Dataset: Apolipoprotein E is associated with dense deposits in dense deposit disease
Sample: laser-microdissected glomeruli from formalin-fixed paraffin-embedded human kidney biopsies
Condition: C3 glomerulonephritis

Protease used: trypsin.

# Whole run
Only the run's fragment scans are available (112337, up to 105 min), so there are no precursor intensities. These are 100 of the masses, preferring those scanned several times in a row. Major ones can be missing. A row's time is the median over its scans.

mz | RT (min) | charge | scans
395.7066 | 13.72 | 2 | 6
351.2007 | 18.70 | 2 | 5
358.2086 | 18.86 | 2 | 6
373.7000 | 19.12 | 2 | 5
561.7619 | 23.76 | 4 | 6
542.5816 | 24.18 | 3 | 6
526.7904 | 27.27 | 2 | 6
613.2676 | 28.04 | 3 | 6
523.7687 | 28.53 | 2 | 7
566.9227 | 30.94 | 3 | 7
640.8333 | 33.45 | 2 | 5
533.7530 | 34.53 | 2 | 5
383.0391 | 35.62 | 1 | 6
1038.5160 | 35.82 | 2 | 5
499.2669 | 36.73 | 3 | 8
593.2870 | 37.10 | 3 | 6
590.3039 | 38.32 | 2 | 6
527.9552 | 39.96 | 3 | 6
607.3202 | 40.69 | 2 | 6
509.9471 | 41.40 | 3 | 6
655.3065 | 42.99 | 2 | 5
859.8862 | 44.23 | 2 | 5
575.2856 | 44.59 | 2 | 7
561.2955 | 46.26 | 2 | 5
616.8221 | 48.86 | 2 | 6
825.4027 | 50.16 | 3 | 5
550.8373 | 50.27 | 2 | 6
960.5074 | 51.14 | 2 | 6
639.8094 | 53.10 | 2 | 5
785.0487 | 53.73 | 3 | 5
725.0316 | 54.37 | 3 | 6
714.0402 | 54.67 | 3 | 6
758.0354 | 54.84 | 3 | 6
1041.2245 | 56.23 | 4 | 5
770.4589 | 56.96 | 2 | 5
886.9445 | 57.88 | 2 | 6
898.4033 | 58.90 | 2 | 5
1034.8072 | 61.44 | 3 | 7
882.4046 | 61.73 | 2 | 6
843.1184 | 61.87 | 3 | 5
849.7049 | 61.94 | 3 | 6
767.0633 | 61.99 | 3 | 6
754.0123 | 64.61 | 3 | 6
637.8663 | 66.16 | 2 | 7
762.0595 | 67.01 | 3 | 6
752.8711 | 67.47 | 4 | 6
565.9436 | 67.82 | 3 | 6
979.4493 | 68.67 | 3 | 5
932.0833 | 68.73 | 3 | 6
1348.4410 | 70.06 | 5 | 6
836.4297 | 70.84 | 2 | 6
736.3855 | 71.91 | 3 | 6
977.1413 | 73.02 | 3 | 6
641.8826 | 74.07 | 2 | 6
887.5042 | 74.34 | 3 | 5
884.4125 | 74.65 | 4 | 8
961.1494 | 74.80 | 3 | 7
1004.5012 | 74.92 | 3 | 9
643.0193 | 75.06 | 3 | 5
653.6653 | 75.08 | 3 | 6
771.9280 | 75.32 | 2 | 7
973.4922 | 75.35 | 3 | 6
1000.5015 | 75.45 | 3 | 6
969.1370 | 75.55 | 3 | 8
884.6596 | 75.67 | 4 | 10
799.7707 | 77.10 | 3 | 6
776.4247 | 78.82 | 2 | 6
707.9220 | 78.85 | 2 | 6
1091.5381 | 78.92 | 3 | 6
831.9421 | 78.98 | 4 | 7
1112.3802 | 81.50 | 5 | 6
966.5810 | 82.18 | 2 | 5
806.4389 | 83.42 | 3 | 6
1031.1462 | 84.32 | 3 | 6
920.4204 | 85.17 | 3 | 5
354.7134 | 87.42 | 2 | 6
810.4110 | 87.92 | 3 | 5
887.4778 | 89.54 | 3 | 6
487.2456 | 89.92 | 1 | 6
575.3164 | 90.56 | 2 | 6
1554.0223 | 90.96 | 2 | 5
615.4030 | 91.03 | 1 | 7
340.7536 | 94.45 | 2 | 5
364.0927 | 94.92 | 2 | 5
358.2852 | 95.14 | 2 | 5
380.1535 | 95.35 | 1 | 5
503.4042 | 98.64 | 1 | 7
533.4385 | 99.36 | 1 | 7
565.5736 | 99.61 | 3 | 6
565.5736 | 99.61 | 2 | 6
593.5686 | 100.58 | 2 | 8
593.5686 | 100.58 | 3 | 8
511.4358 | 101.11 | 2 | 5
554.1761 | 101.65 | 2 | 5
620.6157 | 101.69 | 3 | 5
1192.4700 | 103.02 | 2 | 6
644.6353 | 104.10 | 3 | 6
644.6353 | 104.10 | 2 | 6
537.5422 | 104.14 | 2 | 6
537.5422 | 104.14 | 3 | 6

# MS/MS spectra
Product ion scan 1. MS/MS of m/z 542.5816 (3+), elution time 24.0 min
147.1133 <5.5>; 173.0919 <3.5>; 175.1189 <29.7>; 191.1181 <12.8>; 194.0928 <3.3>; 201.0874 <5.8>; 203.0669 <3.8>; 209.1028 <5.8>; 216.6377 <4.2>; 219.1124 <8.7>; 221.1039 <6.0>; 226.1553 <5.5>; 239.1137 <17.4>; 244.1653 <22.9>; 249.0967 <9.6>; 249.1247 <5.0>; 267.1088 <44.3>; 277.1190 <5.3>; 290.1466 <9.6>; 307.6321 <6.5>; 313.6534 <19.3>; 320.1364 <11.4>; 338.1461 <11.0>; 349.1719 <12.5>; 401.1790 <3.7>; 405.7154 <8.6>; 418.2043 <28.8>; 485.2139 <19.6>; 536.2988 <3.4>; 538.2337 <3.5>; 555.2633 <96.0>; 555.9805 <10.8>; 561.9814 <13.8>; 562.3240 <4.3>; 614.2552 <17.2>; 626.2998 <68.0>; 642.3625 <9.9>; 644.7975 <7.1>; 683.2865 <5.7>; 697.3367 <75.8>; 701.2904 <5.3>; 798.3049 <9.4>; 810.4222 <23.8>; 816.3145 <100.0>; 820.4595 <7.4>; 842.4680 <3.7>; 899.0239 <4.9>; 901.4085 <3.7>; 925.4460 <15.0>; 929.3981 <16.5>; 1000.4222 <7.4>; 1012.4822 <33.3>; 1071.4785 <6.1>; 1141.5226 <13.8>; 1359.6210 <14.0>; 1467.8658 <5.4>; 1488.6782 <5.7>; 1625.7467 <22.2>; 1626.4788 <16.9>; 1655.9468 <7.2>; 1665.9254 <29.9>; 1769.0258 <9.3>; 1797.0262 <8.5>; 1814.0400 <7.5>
Best hit: HEAFESDLAAHQDR - 99%
Matched peaks: y1 = 175.1189; y2 = 290.1466; y3 = 418.2043; y4 = 555.2633; y5 = 626.2998; y5++ = 313.6534; y6 = 697.3367; y6++ = 349.1719; y7 = 810.4222; y7++ = 405.7154; y8 = 925.4460; y9 = 1012.4822; y10 = 1141.5226; y11++ = 644.7975; y12 = 1359.6210; y13 = 1488.6782; b2 = 267.1088; b3 = 338.1461; b4 = 485.2139; b5 = 614.2552; b5++ = 307.6321; b6 = 701.2904; b7 = 816.3145; b8 = 929.3981; b10 = 1071.4785; y3-NH3 = 401.1790; y4-NH3 = 538.2337; b2-H2O = 249.0967; b3-H2O = 320.1364; b7-H2O = 798.3049; a2 = 239.1137; a8 = 901.4085; int EA-CO = 173.0919; int AF-CO = 191.1181; int EA = 201.0874; int SD = 203.0669; int AH = 209.1028; int AF = 219.1124; int FE-CO = 249.1247; int FE = 277.1190

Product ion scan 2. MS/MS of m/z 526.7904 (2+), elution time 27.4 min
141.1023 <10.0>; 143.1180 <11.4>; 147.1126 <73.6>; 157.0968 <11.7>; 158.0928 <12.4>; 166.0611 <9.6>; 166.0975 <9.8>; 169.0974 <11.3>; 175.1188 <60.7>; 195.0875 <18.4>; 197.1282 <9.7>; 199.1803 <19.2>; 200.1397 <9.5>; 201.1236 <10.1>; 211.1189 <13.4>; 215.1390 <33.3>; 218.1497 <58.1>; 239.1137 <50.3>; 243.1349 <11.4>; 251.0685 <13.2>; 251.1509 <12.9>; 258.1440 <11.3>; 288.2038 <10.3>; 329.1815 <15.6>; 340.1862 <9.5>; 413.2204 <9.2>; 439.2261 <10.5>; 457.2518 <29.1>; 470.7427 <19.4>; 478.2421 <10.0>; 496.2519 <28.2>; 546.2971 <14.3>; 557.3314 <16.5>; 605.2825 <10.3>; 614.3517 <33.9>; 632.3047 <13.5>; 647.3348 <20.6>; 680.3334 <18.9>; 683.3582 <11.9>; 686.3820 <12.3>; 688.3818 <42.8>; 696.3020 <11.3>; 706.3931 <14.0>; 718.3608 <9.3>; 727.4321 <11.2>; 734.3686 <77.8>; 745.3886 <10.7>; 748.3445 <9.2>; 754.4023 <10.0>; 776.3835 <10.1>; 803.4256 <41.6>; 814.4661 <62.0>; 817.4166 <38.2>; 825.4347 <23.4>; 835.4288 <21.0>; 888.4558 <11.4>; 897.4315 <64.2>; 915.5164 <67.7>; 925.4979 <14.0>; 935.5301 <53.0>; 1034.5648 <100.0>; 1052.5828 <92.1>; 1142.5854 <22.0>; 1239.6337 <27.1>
Best hit: HTSLGPLEAK - 99%
Matched peaks: y1 = 147.1126; y2 = 218.1497; y5 = 557.3314; y6 = 614.3517; y7 = 727.4321; y8 = 814.4661; y9 = 915.5164; b2 = 239.1137; b4 = 439.2261; b5 = 496.2519; b7 = 706.3931; b8 = 835.4288; y2-H2O = 200.1397; y2-NH3 = 201.1236; y3-H2O = 329.1815; b5-H2O = 478.2421; b7-H2O = 688.3818; b8-H2O = 817.4166; b9-H2O = 888.4558; a2 = 211.1189; int SLG = 258.1440; int PLE = 340.1862

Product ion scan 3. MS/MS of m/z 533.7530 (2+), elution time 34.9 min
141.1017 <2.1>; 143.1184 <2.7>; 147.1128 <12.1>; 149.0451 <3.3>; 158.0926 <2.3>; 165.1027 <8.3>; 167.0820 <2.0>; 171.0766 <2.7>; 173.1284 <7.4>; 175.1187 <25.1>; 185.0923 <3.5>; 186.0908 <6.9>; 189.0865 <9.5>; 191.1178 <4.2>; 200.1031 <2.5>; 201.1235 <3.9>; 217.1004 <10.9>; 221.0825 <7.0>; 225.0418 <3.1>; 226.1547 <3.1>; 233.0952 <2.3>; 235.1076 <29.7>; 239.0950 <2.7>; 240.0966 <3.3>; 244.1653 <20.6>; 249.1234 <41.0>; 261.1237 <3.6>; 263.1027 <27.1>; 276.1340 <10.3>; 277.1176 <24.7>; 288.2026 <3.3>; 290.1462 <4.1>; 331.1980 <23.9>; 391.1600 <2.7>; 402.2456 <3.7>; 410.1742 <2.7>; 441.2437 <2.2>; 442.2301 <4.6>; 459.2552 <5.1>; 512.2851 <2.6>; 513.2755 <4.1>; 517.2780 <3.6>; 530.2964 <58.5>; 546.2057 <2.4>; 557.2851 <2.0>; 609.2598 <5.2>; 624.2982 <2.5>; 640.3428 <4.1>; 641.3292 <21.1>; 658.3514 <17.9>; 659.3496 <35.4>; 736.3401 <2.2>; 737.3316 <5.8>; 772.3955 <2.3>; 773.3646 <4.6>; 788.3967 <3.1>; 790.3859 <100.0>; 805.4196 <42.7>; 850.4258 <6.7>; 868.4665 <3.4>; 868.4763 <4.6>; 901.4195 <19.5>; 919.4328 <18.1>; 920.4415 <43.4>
Best hit: FEMEQNLR - 99%
Matched peaks: y1 = 175.1187; y2 = 288.2026; y3 = 402.2456; y5 = 659.3496; y6 = 790.3859; y7 = 919.4328; b2 = 277.1176; y1-NH3 = 158.0926; y4-NH3 = 513.2755; y5-H2O = 641.3292; y6-NH3 = 773.3646; y7-H2O = 901.4195; a2 = 249.1234

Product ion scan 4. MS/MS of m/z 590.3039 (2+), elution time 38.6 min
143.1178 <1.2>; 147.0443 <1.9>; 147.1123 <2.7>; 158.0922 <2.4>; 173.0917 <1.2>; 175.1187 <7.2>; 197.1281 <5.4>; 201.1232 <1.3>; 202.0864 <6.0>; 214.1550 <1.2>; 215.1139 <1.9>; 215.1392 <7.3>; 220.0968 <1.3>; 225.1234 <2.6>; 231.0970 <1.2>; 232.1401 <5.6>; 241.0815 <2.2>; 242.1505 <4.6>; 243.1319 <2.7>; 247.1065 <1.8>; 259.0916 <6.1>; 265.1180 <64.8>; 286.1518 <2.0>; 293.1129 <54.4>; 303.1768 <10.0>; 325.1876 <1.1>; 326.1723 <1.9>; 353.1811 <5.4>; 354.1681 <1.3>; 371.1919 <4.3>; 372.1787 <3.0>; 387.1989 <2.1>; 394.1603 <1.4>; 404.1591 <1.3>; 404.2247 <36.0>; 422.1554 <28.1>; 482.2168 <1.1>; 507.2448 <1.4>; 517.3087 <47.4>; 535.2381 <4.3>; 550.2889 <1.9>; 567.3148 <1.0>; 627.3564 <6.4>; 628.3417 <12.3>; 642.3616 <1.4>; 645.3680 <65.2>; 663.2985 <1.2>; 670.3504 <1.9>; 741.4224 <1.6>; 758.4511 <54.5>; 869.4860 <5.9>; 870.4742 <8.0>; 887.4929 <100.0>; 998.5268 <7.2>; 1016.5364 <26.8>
Best hit: YEELQITAGR - 99%
Matched peaks: y1 = 175.1187; y2 = 232.1401; y3 = 303.1768; y4 = 404.2247; y5 = 517.3087; y6 = 645.3680; y7 = 758.4511; y8 = 887.4929; y9 = 1016.5364; b2 = 293.1129; b3 = 422.1554; b4 = 535.2381; b5 = 663.2985; y1-NH3 = 158.0922; y2-NH3 = 215.1139; y3-NH3 = 286.1518; y4-NH3 = 387.1989; y6-H2O = 627.3564; y6-NH3 = 628.3417; y7-NH3 = 741.4224; y8-H2O = 869.4860; y8-NH3 = 870.4742; y9-H2O = 998.5268; a2 = 265.1180; a3 = 394.1603; a4 = 507.2448; int TA = 173.0917; int IT-H2O = 197.1281; int LQ-CO = 214.1550; int IT = 215.1392; int EL-H2O = 225.1234; int EE-CO = 231.0970; int EE-H2O = 241.0815; int LQ = 242.1505; int EL = 243.1319; int EE = 259.0916; int ELQ-H2O = 353.1811; int EEL-H2O = 354.1681; int ELQ = 371.1919; int EEL = 372.1787

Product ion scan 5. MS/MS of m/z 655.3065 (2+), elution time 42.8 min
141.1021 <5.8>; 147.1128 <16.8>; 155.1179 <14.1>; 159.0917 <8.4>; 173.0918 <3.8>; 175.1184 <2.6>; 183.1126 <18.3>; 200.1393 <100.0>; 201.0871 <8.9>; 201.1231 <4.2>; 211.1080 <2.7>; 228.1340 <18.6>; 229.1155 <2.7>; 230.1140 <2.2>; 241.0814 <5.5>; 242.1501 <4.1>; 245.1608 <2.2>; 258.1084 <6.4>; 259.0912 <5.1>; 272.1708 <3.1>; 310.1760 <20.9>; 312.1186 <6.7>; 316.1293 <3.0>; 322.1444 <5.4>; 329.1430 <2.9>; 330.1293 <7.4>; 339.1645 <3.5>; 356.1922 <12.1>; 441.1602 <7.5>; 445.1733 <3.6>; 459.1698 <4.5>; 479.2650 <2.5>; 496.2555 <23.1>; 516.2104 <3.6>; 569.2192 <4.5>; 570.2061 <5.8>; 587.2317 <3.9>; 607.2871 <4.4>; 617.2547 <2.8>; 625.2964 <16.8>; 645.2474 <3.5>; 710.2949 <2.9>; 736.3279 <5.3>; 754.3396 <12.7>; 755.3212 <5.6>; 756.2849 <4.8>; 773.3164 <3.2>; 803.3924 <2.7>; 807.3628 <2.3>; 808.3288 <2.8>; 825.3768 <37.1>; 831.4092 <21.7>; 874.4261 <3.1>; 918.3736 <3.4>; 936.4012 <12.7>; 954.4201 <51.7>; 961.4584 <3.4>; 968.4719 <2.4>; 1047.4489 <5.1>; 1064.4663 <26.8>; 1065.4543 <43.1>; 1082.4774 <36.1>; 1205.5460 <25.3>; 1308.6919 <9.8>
Best hit: NLQEAEEWYK - 99%
Matched peaks: y1 = 147.1128; y2 = 310.1760; y3 = 496.2555; y4 = 625.2964; y5 = 754.3396; y6 = 825.3768; y7 = 954.4201; y8 = 1082.4774; b2 = 228.1340; b3 = 356.1922; y4-H2O = 607.2871; y5-H2O = 736.3279; y6-H2O = 807.3628; y7-H2O = 936.4012; y8-H2O = 1064.4663; y8-NH3 = 1065.4543; b2-NH3 = 211.1080; b3-NH3 = 339.1645; a2 = 200.1393; int EA-CO = 173.0918; int EA = 201.0871; int QE-CO = 230.1140; int EE-H2O = 241.0814; int LQ = 242.1501; int QE = 258.1084; int EE = 259.0912; int EAE-H2O = 312.1186; int EW = 316.1293; int QEA = 329.1430; int EAE = 330.1293; int EEW = 445.1733; int EAEE = 459.1698; int AEEW = 516.2104; immonium W = 159.0917

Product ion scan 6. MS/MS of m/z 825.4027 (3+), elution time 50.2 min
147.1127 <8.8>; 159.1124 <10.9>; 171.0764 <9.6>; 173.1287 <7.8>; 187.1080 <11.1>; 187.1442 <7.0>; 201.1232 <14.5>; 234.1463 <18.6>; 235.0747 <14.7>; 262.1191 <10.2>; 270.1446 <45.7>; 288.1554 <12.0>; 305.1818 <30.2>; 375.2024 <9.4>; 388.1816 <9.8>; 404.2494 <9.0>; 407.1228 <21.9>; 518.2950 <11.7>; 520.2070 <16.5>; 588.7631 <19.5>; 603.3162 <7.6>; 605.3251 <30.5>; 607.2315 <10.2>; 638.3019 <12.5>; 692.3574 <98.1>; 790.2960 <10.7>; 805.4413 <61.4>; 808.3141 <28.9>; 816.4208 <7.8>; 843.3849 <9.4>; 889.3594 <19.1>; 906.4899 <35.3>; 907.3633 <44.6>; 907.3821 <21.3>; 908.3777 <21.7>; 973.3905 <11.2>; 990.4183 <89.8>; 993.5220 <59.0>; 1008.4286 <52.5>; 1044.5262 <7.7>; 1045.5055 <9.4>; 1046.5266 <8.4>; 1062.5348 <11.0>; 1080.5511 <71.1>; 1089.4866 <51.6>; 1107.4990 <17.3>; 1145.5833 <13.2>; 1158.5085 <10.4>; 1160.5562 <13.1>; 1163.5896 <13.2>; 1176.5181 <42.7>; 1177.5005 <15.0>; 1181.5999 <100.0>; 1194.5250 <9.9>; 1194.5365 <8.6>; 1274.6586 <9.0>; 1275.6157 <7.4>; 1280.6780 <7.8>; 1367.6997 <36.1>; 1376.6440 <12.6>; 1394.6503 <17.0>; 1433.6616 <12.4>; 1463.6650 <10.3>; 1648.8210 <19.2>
Best hit: M(+15.99)SGDLSSNVTVSVTSSTISSNVASK - 99%
Matched peaks: y1 = 147.1127; y2 = 234.1463; y3 = 305.1818; y4 = 404.2494; y5 = 518.2950; y6 = 605.3251; y7 = 692.3574; y8 = 805.4413; y9 = 906.4899; y10 = 993.5220; y11 = 1080.5511; y12 = 1181.5999; y13 = 1280.6780; y14 = 1367.6997; b2 = 235.0747; b4 = 407.1228; b5 = 520.2070; b8 = 808.3141; b9 = 907.3821; b10 = 1008.4286; b11 = 1107.4990; b12 = 1194.5250; b14 = 1394.6503; y3-NH3 = 288.1554; y11-H2O = 1062.5348; y12-H2O = 1163.5896; b2-CH4SO = 171.0764; b8-H2O = 790.2960; b9-CH4SO = 843.3849; b10-H2O = 990.4183; b11-H2O = 1089.4866; b12-H2O = 1176.5181; b12-NH3 = 1177.5005; b14-H2O = 1376.6440; b15-H2O = 1463.6650; int VS-CO = 159.1124; int LS-CO = 173.1287; int VS = 187.1080; int LS = 201.1232; int SSNV = 388.1816; b9 iso1 = 908.3777

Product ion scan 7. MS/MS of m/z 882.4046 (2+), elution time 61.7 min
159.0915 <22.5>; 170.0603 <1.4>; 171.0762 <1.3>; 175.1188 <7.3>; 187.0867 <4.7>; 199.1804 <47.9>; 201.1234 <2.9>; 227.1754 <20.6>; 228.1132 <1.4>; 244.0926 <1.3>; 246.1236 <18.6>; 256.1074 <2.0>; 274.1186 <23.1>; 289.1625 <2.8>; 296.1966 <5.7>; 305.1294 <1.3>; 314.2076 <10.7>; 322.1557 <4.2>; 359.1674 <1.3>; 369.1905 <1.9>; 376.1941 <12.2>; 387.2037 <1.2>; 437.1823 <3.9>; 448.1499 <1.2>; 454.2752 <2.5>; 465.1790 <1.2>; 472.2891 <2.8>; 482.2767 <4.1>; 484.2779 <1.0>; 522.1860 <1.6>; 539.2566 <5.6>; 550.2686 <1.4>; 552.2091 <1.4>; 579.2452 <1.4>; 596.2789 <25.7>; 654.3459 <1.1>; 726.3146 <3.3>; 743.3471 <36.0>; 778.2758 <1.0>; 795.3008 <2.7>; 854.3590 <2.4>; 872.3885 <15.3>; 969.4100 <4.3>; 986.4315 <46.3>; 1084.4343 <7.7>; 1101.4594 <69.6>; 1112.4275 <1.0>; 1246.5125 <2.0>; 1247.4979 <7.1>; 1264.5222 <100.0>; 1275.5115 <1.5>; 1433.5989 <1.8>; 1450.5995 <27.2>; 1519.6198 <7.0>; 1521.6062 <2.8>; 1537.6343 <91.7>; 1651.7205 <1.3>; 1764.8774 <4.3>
Best hit: LISWYDNEFGYSNR - 99%
Matched peaks: y1 = 175.1188; y2 = 289.1625; y3 = 376.1941; y4 = 539.2566; y5 = 596.2789; y6 = 743.3471; y7 = 872.3885; y8 = 986.4315; y9 = 1101.4594; y10 = 1264.5222; y11 = 1450.5995; y12 = 1537.6343; b2 = 227.1754; b3 = 314.2076; y3-NH3 = 359.1674; y6-NH3 = 726.3146; y8-NH3 = 969.4100; y9-NH3 = 1084.4343; y10-H2O = 1246.5125; y10-NH3 = 1247.4979; y12-H2O = 1519.6198; b3-H2O = 296.1966; b4-H2O = 482.2767; a2 = 199.1804; int IS = 201.1234; int NE = 244.0926; int SW-CO = 246.1236; int SW-H2O = 256.1074; int SW = 274.1186; int ISW-H2O = 369.1905; int ISW = 387.2037; int SWY = 437.1823; int WYD = 465.1790; int YDNE = 522.1860; int ISWY = 550.2686; int SWYD = 552.2091; immonium W = 159.0915

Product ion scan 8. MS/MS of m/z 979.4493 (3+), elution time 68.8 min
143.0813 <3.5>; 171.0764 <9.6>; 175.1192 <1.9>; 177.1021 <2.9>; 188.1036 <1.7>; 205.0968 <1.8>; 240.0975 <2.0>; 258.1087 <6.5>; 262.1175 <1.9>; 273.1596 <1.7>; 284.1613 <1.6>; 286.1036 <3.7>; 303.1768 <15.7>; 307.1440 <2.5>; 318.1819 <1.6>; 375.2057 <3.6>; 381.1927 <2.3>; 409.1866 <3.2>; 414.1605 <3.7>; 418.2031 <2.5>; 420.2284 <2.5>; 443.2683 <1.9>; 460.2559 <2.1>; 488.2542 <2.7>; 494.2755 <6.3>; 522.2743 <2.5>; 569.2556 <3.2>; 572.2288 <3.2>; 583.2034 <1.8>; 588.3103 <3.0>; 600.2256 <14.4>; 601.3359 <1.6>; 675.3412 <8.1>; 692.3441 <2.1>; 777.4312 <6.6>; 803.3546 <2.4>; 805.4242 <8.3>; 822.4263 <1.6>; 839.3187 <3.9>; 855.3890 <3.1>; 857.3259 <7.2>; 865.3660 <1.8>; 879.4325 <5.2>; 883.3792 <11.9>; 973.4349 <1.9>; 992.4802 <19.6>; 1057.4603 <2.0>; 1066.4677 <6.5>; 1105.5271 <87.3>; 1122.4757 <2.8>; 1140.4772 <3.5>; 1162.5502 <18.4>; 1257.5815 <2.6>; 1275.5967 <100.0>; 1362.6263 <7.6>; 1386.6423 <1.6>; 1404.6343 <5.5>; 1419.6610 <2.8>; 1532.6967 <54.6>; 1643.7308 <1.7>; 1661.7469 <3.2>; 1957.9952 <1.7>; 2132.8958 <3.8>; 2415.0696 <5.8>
Best hit: GFIGFP(+15.99)GLP(+15.99)GDQGEP(+15.99)GSP(+15.99)GP(+15.99)P(+15.99)GFSGIDGAR - 75%
Matched peaks: y1 = 175.1192; y3 = 303.1768; y4 = 418.2031; y6 = 588.3103; y7 = 675.3412; y9 = 879.4325; y10 = 992.4802; y11 = 1105.5271; y12 = 1162.5502; y14 = 1362.6263; y15 = 1419.6610; y16 = 1532.6967; y22++ = 1066.4677; y25 = 2415.0696; b2 = 205.0968; b3 = 318.1819; b4 = 375.2057; b5 = 522.2743; b7 = 692.3441; b8 = 805.4242; b13 = 1275.5967; b14 = 1404.6343; b17 = 1661.7469; y22-H2O++ = 1057.4603; b13-H2O = 1257.5815; b14-H2O = 1386.6423; b17-H2O = 1643.7308; a2 = 177.1021; a5 = 494.2755; a8 = 777.4312; precursor-H2O+++ = 973.4349; int P(+15.99)G-CO = 143.0813; int P(+15.99)G = 171.0764; int P(+15.99)GS-H2O = 240.0975; int P(+15.99)GS = 258.1087; int P(+15.99)GL = 284.1613; int P(+15.99)GD = 286.1036; int P(+15.99)GDQ = 414.1605; int P(+15.99)GLP(+15.99)GD = 569.2556; int P(+15.99)GDQGE = 600.2256

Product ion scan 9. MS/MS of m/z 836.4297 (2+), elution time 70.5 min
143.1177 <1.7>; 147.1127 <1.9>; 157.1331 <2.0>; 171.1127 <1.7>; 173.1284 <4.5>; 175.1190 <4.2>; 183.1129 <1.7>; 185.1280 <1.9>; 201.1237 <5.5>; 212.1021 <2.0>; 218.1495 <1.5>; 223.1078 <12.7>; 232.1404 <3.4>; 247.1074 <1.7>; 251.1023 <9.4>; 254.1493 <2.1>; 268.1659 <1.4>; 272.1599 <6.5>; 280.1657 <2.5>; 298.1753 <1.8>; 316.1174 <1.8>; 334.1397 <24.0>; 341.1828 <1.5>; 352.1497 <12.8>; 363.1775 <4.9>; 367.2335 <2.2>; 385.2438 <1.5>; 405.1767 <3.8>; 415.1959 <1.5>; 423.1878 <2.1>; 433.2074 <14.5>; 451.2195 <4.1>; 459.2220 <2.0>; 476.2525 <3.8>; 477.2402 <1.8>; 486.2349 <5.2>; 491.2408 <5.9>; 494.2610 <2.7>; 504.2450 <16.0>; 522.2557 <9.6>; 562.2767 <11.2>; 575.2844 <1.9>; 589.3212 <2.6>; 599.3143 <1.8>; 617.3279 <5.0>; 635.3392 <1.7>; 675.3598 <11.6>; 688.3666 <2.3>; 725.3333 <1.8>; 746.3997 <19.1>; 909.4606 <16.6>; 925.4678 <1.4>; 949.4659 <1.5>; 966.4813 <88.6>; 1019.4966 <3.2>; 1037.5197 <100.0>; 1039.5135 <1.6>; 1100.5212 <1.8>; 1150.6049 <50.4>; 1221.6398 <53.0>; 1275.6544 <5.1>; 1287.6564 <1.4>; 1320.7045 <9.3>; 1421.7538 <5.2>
Best hit: SYTVAIAGYALAQMGR - 99%
Matched peaks: y1 = 175.1190; y2 = 232.1404; y3 = 363.1775; y4 = 491.2408; y5 = 562.2767; y6 = 675.3598; y7 = 746.3997; y8 = 909.4606; y9 = 966.4813; y10 = 1037.5197; y11 = 1150.6049; y12 = 1221.6398; y13 = 1320.7045; y14 = 1421.7538; b2 = 251.1023; b3 = 352.1497; b4 = 451.2195; b5 = 522.2557; b6 = 635.3392; b3-H2O = 334.1397; b4-H2O = 433.2074; b5-H2O = 504.2450; b6-H2O = 617.3279; b7-H2O = 688.3666; a2 = 223.1078; a5 = 494.2610; int VA-CO = 143.1177; int AI-CO = 157.1331; int VA = 171.1127; int TV-CO = 173.1284; int TV-H2O = 183.1129; int AI = 185.1280; int TV = 201.1237; int TVA-H2O = 254.1493; int TVA = 272.1599; int TVAI = 385.2438

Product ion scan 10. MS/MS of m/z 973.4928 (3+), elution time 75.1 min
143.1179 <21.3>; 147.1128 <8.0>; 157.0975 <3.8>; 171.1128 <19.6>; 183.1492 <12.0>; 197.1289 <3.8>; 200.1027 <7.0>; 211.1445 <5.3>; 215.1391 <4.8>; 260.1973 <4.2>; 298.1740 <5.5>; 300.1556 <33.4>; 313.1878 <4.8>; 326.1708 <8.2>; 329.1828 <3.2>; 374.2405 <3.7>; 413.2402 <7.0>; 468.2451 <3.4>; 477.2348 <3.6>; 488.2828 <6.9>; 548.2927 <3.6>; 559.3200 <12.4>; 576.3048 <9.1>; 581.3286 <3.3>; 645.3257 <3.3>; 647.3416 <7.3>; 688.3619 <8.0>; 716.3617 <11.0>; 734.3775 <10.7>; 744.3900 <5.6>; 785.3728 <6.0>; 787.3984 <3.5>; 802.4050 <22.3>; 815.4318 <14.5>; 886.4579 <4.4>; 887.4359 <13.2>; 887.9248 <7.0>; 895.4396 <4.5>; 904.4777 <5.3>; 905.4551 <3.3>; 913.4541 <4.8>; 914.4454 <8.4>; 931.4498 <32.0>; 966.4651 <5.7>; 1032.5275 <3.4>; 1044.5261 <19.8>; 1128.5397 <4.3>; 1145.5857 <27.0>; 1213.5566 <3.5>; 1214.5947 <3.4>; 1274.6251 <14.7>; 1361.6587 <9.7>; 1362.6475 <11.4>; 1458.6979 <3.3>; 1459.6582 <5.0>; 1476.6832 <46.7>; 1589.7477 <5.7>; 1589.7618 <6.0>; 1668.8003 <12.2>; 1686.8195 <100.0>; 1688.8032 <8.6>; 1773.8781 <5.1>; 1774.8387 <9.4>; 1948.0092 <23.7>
Best hit: AVEIYASVAQLSPLDSETLENEANNIK - 99%
Matched peaks: y1 = 147.1128; y2 = 260.1973; y3 = 374.2405; y4 = 488.2828; y5 = 559.3200; y6 = 688.3619; y7 = 802.4050; y8 = 931.4498; y9 = 1044.5261; y10 = 1145.5857; y11 = 1274.6251; y12 = 1361.6587; y13 = 1476.6832; y14 = 1589.7618; y15 = 1686.8195; y16++ = 887.4359; b2 = 171.1128; b3 = 300.1556; b4 = 413.2402; b5 = 576.3048; b6 = 647.3416; b7 = 734.3775; b9 = 904.4777; b10 = 1032.5275; b17 = 1773.8781; y7-NH3 = 785.3728; y13-NH3 = 1459.6582; y15-H2O = 1668.8003; b7-H2O = 716.3617; b8-H2O = 815.4318; a2 = 143.1179; int PL-CO = 183.1492; int TL-H2O = 197.1289; int AQ = 200.1027; int PL = 211.1445; int TL = 215.1391; int LSP = 298.1740; int AQL = 313.1878; int PLD = 326.1708; int QLS = 329.1828; int EIYA = 477.2348

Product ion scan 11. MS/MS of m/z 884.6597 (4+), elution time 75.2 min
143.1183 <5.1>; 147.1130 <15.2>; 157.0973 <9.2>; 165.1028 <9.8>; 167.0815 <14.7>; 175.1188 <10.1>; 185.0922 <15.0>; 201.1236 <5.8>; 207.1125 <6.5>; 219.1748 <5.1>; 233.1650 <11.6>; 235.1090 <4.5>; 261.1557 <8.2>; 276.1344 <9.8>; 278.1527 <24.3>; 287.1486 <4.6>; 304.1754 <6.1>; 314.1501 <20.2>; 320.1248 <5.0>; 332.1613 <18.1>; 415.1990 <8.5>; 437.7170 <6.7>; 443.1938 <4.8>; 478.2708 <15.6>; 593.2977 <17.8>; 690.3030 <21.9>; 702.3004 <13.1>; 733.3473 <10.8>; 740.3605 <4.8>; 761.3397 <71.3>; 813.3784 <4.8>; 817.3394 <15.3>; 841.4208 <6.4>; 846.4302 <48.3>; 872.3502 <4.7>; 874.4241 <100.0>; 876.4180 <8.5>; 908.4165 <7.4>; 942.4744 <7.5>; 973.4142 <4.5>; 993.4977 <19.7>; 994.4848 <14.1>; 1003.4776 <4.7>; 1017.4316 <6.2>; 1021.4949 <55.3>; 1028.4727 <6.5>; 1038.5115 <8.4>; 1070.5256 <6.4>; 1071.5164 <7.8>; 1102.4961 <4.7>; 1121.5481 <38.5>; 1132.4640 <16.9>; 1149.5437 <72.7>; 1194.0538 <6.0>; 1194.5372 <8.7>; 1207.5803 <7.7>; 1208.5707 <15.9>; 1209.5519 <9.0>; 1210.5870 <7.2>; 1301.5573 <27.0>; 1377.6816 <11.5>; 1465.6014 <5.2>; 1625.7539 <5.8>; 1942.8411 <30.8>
Best hit: FRC(+57.02)PEALFQPSFLGMESC(+57.02)GIHETTFN(+0.98)SIMK - 99%
Matched peaks: y1 = 147.1130; y2 = 278.1527; y4 = 478.2708; y5 = 593.2977; y6 = 740.3605; y7 = 841.4208; y8 = 942.4744; y9 = 1071.5164; y10 = 1208.5707; y14 = 1625.7539; y14++ = 813.3784; y17 = 1942.8411; y18++ = 1028.4727; y21++ = 1194.0538; b2 = 304.1754; b5 = 690.3030; b6 = 761.3397; b7 = 874.4241; b7++ = 437.7170; b8 = 1021.4949; b9 = 1149.5437; b2-NH3 = 287.1486; b8-H2O = 1003.4776; a6 = 733.3473; a7 = 846.4302; a8 = 993.4977; int PS-CO = 157.0973; int PS-H2O = 167.0815; int PS = 185.0922; int SI = 201.1236; int SF-CO = 207.1125; int SF = 235.1090; int FQ = 276.1344; int PSF-H2O = 314.1501; int PSF = 332.1613

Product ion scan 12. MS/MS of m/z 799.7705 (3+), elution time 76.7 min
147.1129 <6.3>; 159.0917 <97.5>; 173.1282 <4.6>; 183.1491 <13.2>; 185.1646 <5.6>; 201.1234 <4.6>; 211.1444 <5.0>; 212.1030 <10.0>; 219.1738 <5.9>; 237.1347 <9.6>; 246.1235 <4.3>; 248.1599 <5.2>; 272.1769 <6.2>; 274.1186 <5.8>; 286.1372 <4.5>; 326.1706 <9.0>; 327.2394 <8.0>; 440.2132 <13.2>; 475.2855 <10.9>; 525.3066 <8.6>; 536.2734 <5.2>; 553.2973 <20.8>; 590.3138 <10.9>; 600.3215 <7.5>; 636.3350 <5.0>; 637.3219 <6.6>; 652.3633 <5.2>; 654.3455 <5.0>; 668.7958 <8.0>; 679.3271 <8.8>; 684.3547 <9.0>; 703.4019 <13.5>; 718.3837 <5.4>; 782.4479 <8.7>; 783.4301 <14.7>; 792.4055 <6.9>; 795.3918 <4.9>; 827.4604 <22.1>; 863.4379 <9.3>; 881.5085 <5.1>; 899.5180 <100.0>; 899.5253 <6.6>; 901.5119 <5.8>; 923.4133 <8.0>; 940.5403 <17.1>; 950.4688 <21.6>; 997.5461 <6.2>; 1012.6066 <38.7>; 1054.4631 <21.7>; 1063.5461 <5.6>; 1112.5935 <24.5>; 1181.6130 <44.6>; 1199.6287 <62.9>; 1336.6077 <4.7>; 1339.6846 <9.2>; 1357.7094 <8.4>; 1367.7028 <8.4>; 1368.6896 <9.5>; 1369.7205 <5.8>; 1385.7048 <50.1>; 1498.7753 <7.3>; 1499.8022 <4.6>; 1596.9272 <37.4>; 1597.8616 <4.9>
Best hit: KVVSLNGELGDSWIVPLDNLTK - 99%
Matched peaks: y1 = 147.1129; y2 = 248.1599; y4 = 475.2855; y5 = 590.3138; y6 = 703.4019; y8 = 899.5180; y9 = 1012.6066; b3 = 327.2394; b8 = 827.4604; b9 = 940.5403; b11 = 1112.5935; b12 = 1199.6287; b12++ = 600.3215; b13 = 1385.7048; b14 = 1498.7753; b15 = 1597.8616; y7-H2O = 782.4479; y7-NH3 = 783.4301; y8-H2O = 881.5085; b2-NH3 = 211.1444; b12-H2O = 1181.6130; b13-H2O = 1367.7028; b13-NH3 = 1368.6896; b13-H2O++ = 684.3547; a13 = 1357.7094; int SL-CO = 173.1282; int SL = 201.1234; int SW-CO = 246.1235; int SW = 274.1186; int LGD = 286.1372; int PLD = 326.1706; int PLDN = 440.2132; int PLDNL = 553.2973; int PLDNLT = 654.3455; immonium W = 159.0917

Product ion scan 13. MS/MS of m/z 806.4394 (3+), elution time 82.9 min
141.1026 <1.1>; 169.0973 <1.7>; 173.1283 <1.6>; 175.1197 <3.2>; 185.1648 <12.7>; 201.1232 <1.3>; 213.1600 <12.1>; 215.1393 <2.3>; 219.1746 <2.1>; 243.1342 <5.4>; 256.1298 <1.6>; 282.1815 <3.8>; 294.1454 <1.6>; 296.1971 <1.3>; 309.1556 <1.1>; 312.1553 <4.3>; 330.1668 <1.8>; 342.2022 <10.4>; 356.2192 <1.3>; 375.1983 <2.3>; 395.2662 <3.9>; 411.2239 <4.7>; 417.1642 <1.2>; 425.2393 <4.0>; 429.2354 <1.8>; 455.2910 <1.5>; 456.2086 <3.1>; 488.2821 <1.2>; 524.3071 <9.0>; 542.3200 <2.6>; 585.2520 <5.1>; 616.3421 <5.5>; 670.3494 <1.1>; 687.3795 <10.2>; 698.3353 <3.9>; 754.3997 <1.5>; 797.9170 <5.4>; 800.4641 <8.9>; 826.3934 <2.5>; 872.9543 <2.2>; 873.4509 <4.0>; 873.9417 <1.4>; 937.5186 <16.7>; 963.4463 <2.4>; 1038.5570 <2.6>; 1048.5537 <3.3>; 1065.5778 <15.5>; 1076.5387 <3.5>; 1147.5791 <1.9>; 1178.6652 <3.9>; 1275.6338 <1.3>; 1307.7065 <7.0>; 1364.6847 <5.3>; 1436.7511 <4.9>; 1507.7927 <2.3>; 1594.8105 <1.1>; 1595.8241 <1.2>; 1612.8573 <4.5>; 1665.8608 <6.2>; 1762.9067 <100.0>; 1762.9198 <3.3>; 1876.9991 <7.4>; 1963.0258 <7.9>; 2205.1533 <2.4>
Best hit: VLELSIPASAEQ(+0.98)IQHLAGAIAER - 99%
Matched peaks: y1 = 175.1197; y3 = 375.1983; y4 = 488.2821; y6 = 616.3421; y7 = 687.3795; y8 = 800.4641; y9 = 937.5186; y10 = 1065.5778; y11 = 1178.6652; y12 = 1307.7065; y13 = 1436.7511; y14 = 1507.7927; y14++ = 754.3997; y15 = 1594.8105; y15++ = 797.9170; y16 = 1665.8608; y17 = 1762.9067; y19 = 1963.0258; y20++ = 1038.5570; y21 = 2205.1533; b2 = 213.1600; b3 = 342.2022; b4 = 455.2910; b5 = 542.3200; y7-NH3 = 670.3494; y10-NH3 = 1048.5537; y17-H2O++ = 872.9543; y17-NH3++ = 873.4509; b5-H2O = 524.3071; a2 = 185.1648; int PA-CO = 141.1026; int PA = 169.0973; int LS-CO = 173.1283; int LS = 201.1232; int LE-CO = 215.1393; int LE = 243.1342; int PAS = 256.1298; int IPA = 282.1815; int ELS-H2O = 312.1553; int ELS = 330.1668; int LEL = 356.2192; int SAEQ(+0.98) = 417.1642; int PASAE = 456.2086; int PASAEQ(+0.98) = 585.2520; y15 iso1 = 1595.8241

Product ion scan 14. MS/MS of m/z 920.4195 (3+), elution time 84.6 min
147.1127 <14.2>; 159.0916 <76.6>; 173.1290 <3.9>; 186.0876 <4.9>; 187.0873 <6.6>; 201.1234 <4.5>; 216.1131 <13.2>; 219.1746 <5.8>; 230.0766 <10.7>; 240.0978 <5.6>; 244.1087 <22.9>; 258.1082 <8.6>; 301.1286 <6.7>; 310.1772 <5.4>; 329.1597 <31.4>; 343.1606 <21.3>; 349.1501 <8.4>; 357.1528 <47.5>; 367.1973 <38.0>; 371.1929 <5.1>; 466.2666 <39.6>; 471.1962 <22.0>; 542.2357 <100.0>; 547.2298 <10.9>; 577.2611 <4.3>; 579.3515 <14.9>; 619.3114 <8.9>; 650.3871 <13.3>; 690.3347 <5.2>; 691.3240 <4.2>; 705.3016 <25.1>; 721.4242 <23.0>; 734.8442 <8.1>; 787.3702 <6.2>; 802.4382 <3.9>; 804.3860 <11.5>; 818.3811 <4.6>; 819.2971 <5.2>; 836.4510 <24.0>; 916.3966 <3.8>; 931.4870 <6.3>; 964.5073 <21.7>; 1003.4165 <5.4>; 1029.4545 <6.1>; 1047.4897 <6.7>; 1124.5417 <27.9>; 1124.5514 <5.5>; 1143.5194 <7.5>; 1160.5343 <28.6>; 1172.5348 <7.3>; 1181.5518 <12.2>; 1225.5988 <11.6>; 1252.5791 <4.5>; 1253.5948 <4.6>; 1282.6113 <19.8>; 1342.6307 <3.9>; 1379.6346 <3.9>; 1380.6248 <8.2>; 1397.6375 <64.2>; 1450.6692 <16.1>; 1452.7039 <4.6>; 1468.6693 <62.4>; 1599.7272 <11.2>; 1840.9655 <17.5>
Best hit: (+42.01)-AGWNAYIDNLMADGTC(+57.02)QDAAIVGYK - 99%
Matched peaks: y1 = 147.1127; y2 = 310.1772; y3 = 367.1973; y4 = 466.2666; y5 = 579.3515; y6 = 650.3871; y7 = 721.4242; y8 = 836.4510; y9 = 964.5073; y10 = 1124.5417; y11 = 1225.5988; y12 = 1282.6113; y13 = 1397.6375; y14 = 1468.6693; y14++ = 734.8442; y15 = 1599.7272; b3 = 357.1528; b4 = 471.1962; b5 = 542.2357; b6 = 705.3016; b7 = 818.3811; b10 = 1160.5343; y13-H2O = 1379.6346; y13-NH3 = 1380.6248; y14-H2O = 1450.6692; b8-NH3 = 916.3966; b9-H2O = 1029.4545; b10-NH3 = 1143.5194; a3 = 329.1597; int NA = 186.0876; int GW-CO = 216.1131; int DN = 230.0766; int GW = 244.1087; int DAA = 258.1082; int WN = 301.1286; int IDN = 343.1606; int NAY = 349.1501; int DAAI = 371.1929; immonium W = 159.0916

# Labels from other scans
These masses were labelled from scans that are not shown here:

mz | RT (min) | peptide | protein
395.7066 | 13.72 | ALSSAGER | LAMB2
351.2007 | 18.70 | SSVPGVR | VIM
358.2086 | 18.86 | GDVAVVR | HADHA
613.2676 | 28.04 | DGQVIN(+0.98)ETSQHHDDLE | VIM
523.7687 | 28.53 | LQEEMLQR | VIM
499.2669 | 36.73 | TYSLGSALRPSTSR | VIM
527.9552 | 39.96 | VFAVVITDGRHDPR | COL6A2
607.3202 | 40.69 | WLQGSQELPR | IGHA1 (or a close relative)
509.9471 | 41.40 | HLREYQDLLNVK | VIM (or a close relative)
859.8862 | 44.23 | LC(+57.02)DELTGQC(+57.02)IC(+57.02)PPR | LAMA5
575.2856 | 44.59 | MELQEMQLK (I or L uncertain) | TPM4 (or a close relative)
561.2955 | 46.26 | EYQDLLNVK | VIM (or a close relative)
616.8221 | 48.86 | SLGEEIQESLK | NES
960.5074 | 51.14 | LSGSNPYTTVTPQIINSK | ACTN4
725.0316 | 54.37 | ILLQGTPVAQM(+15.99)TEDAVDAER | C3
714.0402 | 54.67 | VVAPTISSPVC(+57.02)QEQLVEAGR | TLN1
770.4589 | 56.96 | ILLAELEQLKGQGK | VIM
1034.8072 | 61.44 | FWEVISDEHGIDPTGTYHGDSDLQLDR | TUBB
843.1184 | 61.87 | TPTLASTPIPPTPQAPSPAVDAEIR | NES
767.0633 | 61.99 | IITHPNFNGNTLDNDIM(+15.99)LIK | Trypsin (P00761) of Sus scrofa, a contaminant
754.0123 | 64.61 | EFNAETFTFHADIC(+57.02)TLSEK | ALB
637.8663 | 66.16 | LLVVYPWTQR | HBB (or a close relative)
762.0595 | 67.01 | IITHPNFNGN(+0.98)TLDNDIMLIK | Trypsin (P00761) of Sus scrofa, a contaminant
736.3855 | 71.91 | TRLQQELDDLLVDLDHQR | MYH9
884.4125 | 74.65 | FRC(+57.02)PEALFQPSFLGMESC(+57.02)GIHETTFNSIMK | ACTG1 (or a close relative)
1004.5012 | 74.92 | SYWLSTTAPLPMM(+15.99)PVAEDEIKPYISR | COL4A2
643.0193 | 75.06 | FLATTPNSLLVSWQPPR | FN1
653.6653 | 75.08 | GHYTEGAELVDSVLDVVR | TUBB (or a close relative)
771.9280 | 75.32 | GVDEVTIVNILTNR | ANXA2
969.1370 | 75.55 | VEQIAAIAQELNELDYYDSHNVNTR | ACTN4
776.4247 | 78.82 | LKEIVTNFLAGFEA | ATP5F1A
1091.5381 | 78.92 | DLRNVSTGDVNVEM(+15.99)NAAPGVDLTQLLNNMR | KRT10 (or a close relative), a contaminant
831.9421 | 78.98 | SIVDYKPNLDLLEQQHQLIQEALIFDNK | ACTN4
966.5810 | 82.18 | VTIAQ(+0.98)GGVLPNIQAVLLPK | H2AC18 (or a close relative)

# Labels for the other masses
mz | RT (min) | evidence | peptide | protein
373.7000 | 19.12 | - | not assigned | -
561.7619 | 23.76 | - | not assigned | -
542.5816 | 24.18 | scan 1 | HEAFESDLAAHQDR | ACTN4 (or a close relative)
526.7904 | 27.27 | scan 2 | HTSLGPLEAK | C8A
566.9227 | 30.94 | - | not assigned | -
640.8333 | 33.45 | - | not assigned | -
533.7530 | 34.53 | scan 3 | FEMEQNLR | KRT9 (or a close relative), a contaminant
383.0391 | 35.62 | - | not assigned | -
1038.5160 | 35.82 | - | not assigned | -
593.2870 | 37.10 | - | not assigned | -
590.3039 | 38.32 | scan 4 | YEELQITAGR | KRT1 (or a close relative), a contaminant
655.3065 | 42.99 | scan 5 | NLQEAEEWYK | VIM (or a close relative)
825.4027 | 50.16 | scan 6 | M(+15.99)SGDLSSNVTVSVTSSTISSNVASK | KRT2 (or a close relative), a contaminant
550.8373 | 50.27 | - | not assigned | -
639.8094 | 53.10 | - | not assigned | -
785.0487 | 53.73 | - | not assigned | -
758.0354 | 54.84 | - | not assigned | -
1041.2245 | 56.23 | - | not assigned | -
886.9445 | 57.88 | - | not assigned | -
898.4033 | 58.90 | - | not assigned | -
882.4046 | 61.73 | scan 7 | LISWYDNEFGYSNR | GAPDH
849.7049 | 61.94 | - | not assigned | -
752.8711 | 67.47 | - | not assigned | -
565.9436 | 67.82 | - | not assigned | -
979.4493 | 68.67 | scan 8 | GFIGFP(+15.99)GLP(+15.99)GDQGEP(+15.99)GSP(+15.99)GP(+15.99)P(+15.99)GFSGIDGAR (uncertain) | COL4A4, if the peptide is right
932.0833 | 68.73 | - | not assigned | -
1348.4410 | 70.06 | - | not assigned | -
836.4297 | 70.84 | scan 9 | SYTVAIAGYALAQMGR | C3
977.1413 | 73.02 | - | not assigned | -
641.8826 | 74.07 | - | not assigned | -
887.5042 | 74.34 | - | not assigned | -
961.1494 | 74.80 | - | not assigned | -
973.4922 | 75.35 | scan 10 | AVEIYASVAQLSPLDSETLENEANNIK | LAMC1
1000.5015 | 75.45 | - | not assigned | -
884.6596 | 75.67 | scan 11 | FRC(+57.02)PEALFQPSFLGMESC(+57.02)GIHETTFN(+0.98)SIMK | ACTG1 (or a close relative)
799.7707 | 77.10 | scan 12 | KVVSLNGELGDSWIVPLDNLTK | PODXL
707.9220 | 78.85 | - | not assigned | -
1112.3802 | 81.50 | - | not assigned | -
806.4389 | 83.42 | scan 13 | VLELSIPASAEQ(+0.98)IQHLAGAIAER | LAMB2
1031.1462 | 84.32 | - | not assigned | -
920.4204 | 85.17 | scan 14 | (+42.01)-AGWNAYIDNLMADGTC(+57.02)QDAAIVGYK | PFN1
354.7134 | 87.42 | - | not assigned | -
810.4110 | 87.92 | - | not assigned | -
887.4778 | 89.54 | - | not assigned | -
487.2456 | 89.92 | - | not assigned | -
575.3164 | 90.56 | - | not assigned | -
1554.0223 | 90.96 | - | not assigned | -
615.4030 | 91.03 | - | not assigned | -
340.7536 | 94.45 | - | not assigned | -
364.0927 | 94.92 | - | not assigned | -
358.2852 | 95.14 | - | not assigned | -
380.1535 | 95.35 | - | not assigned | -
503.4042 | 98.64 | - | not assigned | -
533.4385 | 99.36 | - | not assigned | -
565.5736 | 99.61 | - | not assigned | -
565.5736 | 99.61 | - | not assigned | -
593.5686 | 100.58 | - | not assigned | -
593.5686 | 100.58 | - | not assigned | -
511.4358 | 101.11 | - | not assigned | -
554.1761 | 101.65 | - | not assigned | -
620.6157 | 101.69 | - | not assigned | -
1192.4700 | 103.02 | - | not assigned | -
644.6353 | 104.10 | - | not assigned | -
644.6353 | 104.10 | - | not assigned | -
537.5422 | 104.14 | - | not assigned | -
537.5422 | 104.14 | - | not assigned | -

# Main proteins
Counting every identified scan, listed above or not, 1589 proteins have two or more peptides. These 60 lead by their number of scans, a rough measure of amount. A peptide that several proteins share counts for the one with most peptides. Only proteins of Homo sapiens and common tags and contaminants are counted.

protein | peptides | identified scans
Myosin-9 (MYH9, P35579) | 225 | 619
Vimentin (VIM, P08670) | 122 | 542
Actin, cytoplasmic 2 (ACTG1, P63261) | 81 | 431
Alpha-actinin-4 (ACTN4, O43707) | 125 | 423
Neuroblast differentiation-associated protein AHNAK (AHNAK, Q09666) | 277 | 414
Basement membrane-specific heparan sulfate proteoglycan core protein (HSPG2, P98160) | 184 | 403
Albumin (ALB, P02768) | 111 | 375
Keratin, type II cytoskeletal 1 (KRT1, P04264), a common contaminant | 113 | 368
Complement C3 (C3, P01024) | 127 | 358
Filamin-A (FLNA, P21333) | 169 | 354
Collagen alpha-3(VI) chain (COL6A3, P12111) | 154 | 341
Talin-1 (TLN1, Q9Y490) | 166 | 335
Plectin (PLEC, Q15149) | 228 | 309
Laminin subunit beta-2 (LAMB2, P55268) | 126 | 299
Laminin subunit alpha-5 (LAMA5, O15230) | 135 | 288
Keratin, type I cytoskeletal 9 (KRT9, P35527), a common contaminant | 90 | 279
Fibronectin (FN1, P02751) | 115 | 252
Spectrin alpha chain, non-erythrocytic 1 (SPTAN1, Q13813) | 158 | 235
Keratin, type II cytoskeletal 2 epidermal (KRT2, P35908), a common contaminant | 95 | 233
Keratin, type I cytoskeletal 10 (KRT10, P13645), a common contaminant | 78 | 225
Laminin subunit gamma-1 (LAMC1, P11047) | 95 | 218
Vinculin (VCL, P18206) | 98 | 209
Prelamin-A/C (LMNA, P02545) | 87 | 202
Nestin (NES, P48681) | 92 | 199
Hemoglobin subunit beta (HBB, P68871) | 42 | 191
Spectrin beta chain, non-erythrocytic 1 (SPTBN1, Q01082) | 129 | 186
Glyceraldehyde-3-phosphate dehydrogenase (GAPDH, P04406) | 50 | 166
Agrin (AGRN, O00468) | 83 | 164
Fibrillin-1 (FBN1, P35555) | 82 | 156
Nidogen-1 (NID1, P14543) | 64 | 150
Hemoglobin subunit alpha (HBA1, P69905) | 26 | 147
Annexin A2 (ANXA2, P07355) | 45 | 144
Complement component C9 (C9, P02748) | 44 | 143
Tubulin beta chain (TUBB, P07437) | 44 | 137
Complement factor H (CFH, P08603) | 58 | 115
Isoform 2 of Synaptopodin (SYNPO, Q8N3V7-2) | 54 | 111
Gelsolin (GSN, P06396) | 48 | 109
Collagen alpha-1(VI) chain (COL6A1, P12109) | 47 | 104
Vitronectin (VTN, P04004) | 38 | 102
Filamin-B (FLNB, O75369) | 82 | 101
Fibrinogen alpha chain (FGA, P02671) | 39 | 101
Myosin-10 (MYH10, P35580) | 75 | 98
Tensin-1 (TNS1, Q9HBL0) | 61 | 98
Heat shock 70 kDa protein 1A (HSPA1A, P0DMV8) | 42 | 96
Collagen alpha-2(IV) chain (COL4A2, P08572) | 30 | 96
PDZ and LIM domain protein 2 (PDLIM2, Q96JY6) | 29 | 93
Moesin (MSN, P26038) | 47 | 92
Histone H2B type 1-H (H2BC9, Q93079) (or a close relative) | 27 | 92
Fibrinogen beta chain (FGB, P02675) | 36 | 91
Histone H2A type 2-A (H2AC18, Q6FI13) (or a close relative) | 23 | 90
Immunoglobulin heavy constant alpha 1 (IGHA1, P01876) | 22 | 90
Collagen alpha-2(VI) chain (COL6A2, P12110) | 40 | 88
Complement C5 (C5, P01031) | 56 | 86
Histone H4 (H4C1, P62805) | 28 | 85
Complement component C7 (C7, P10643) | 43 | 84
Tropomyosin alpha-4 chain (TPM4, P67936) | 35 | 84
Phosphoglycerate kinase 1 (PGK1, P00558) | 34 | 84
Alpha-enolase (ENO1, P06733) | 36 | 83
Fibrinogen gamma chain (FGG, P02679) | 34 | 83
Serotransferrin (TF, P02787) | 44 | 82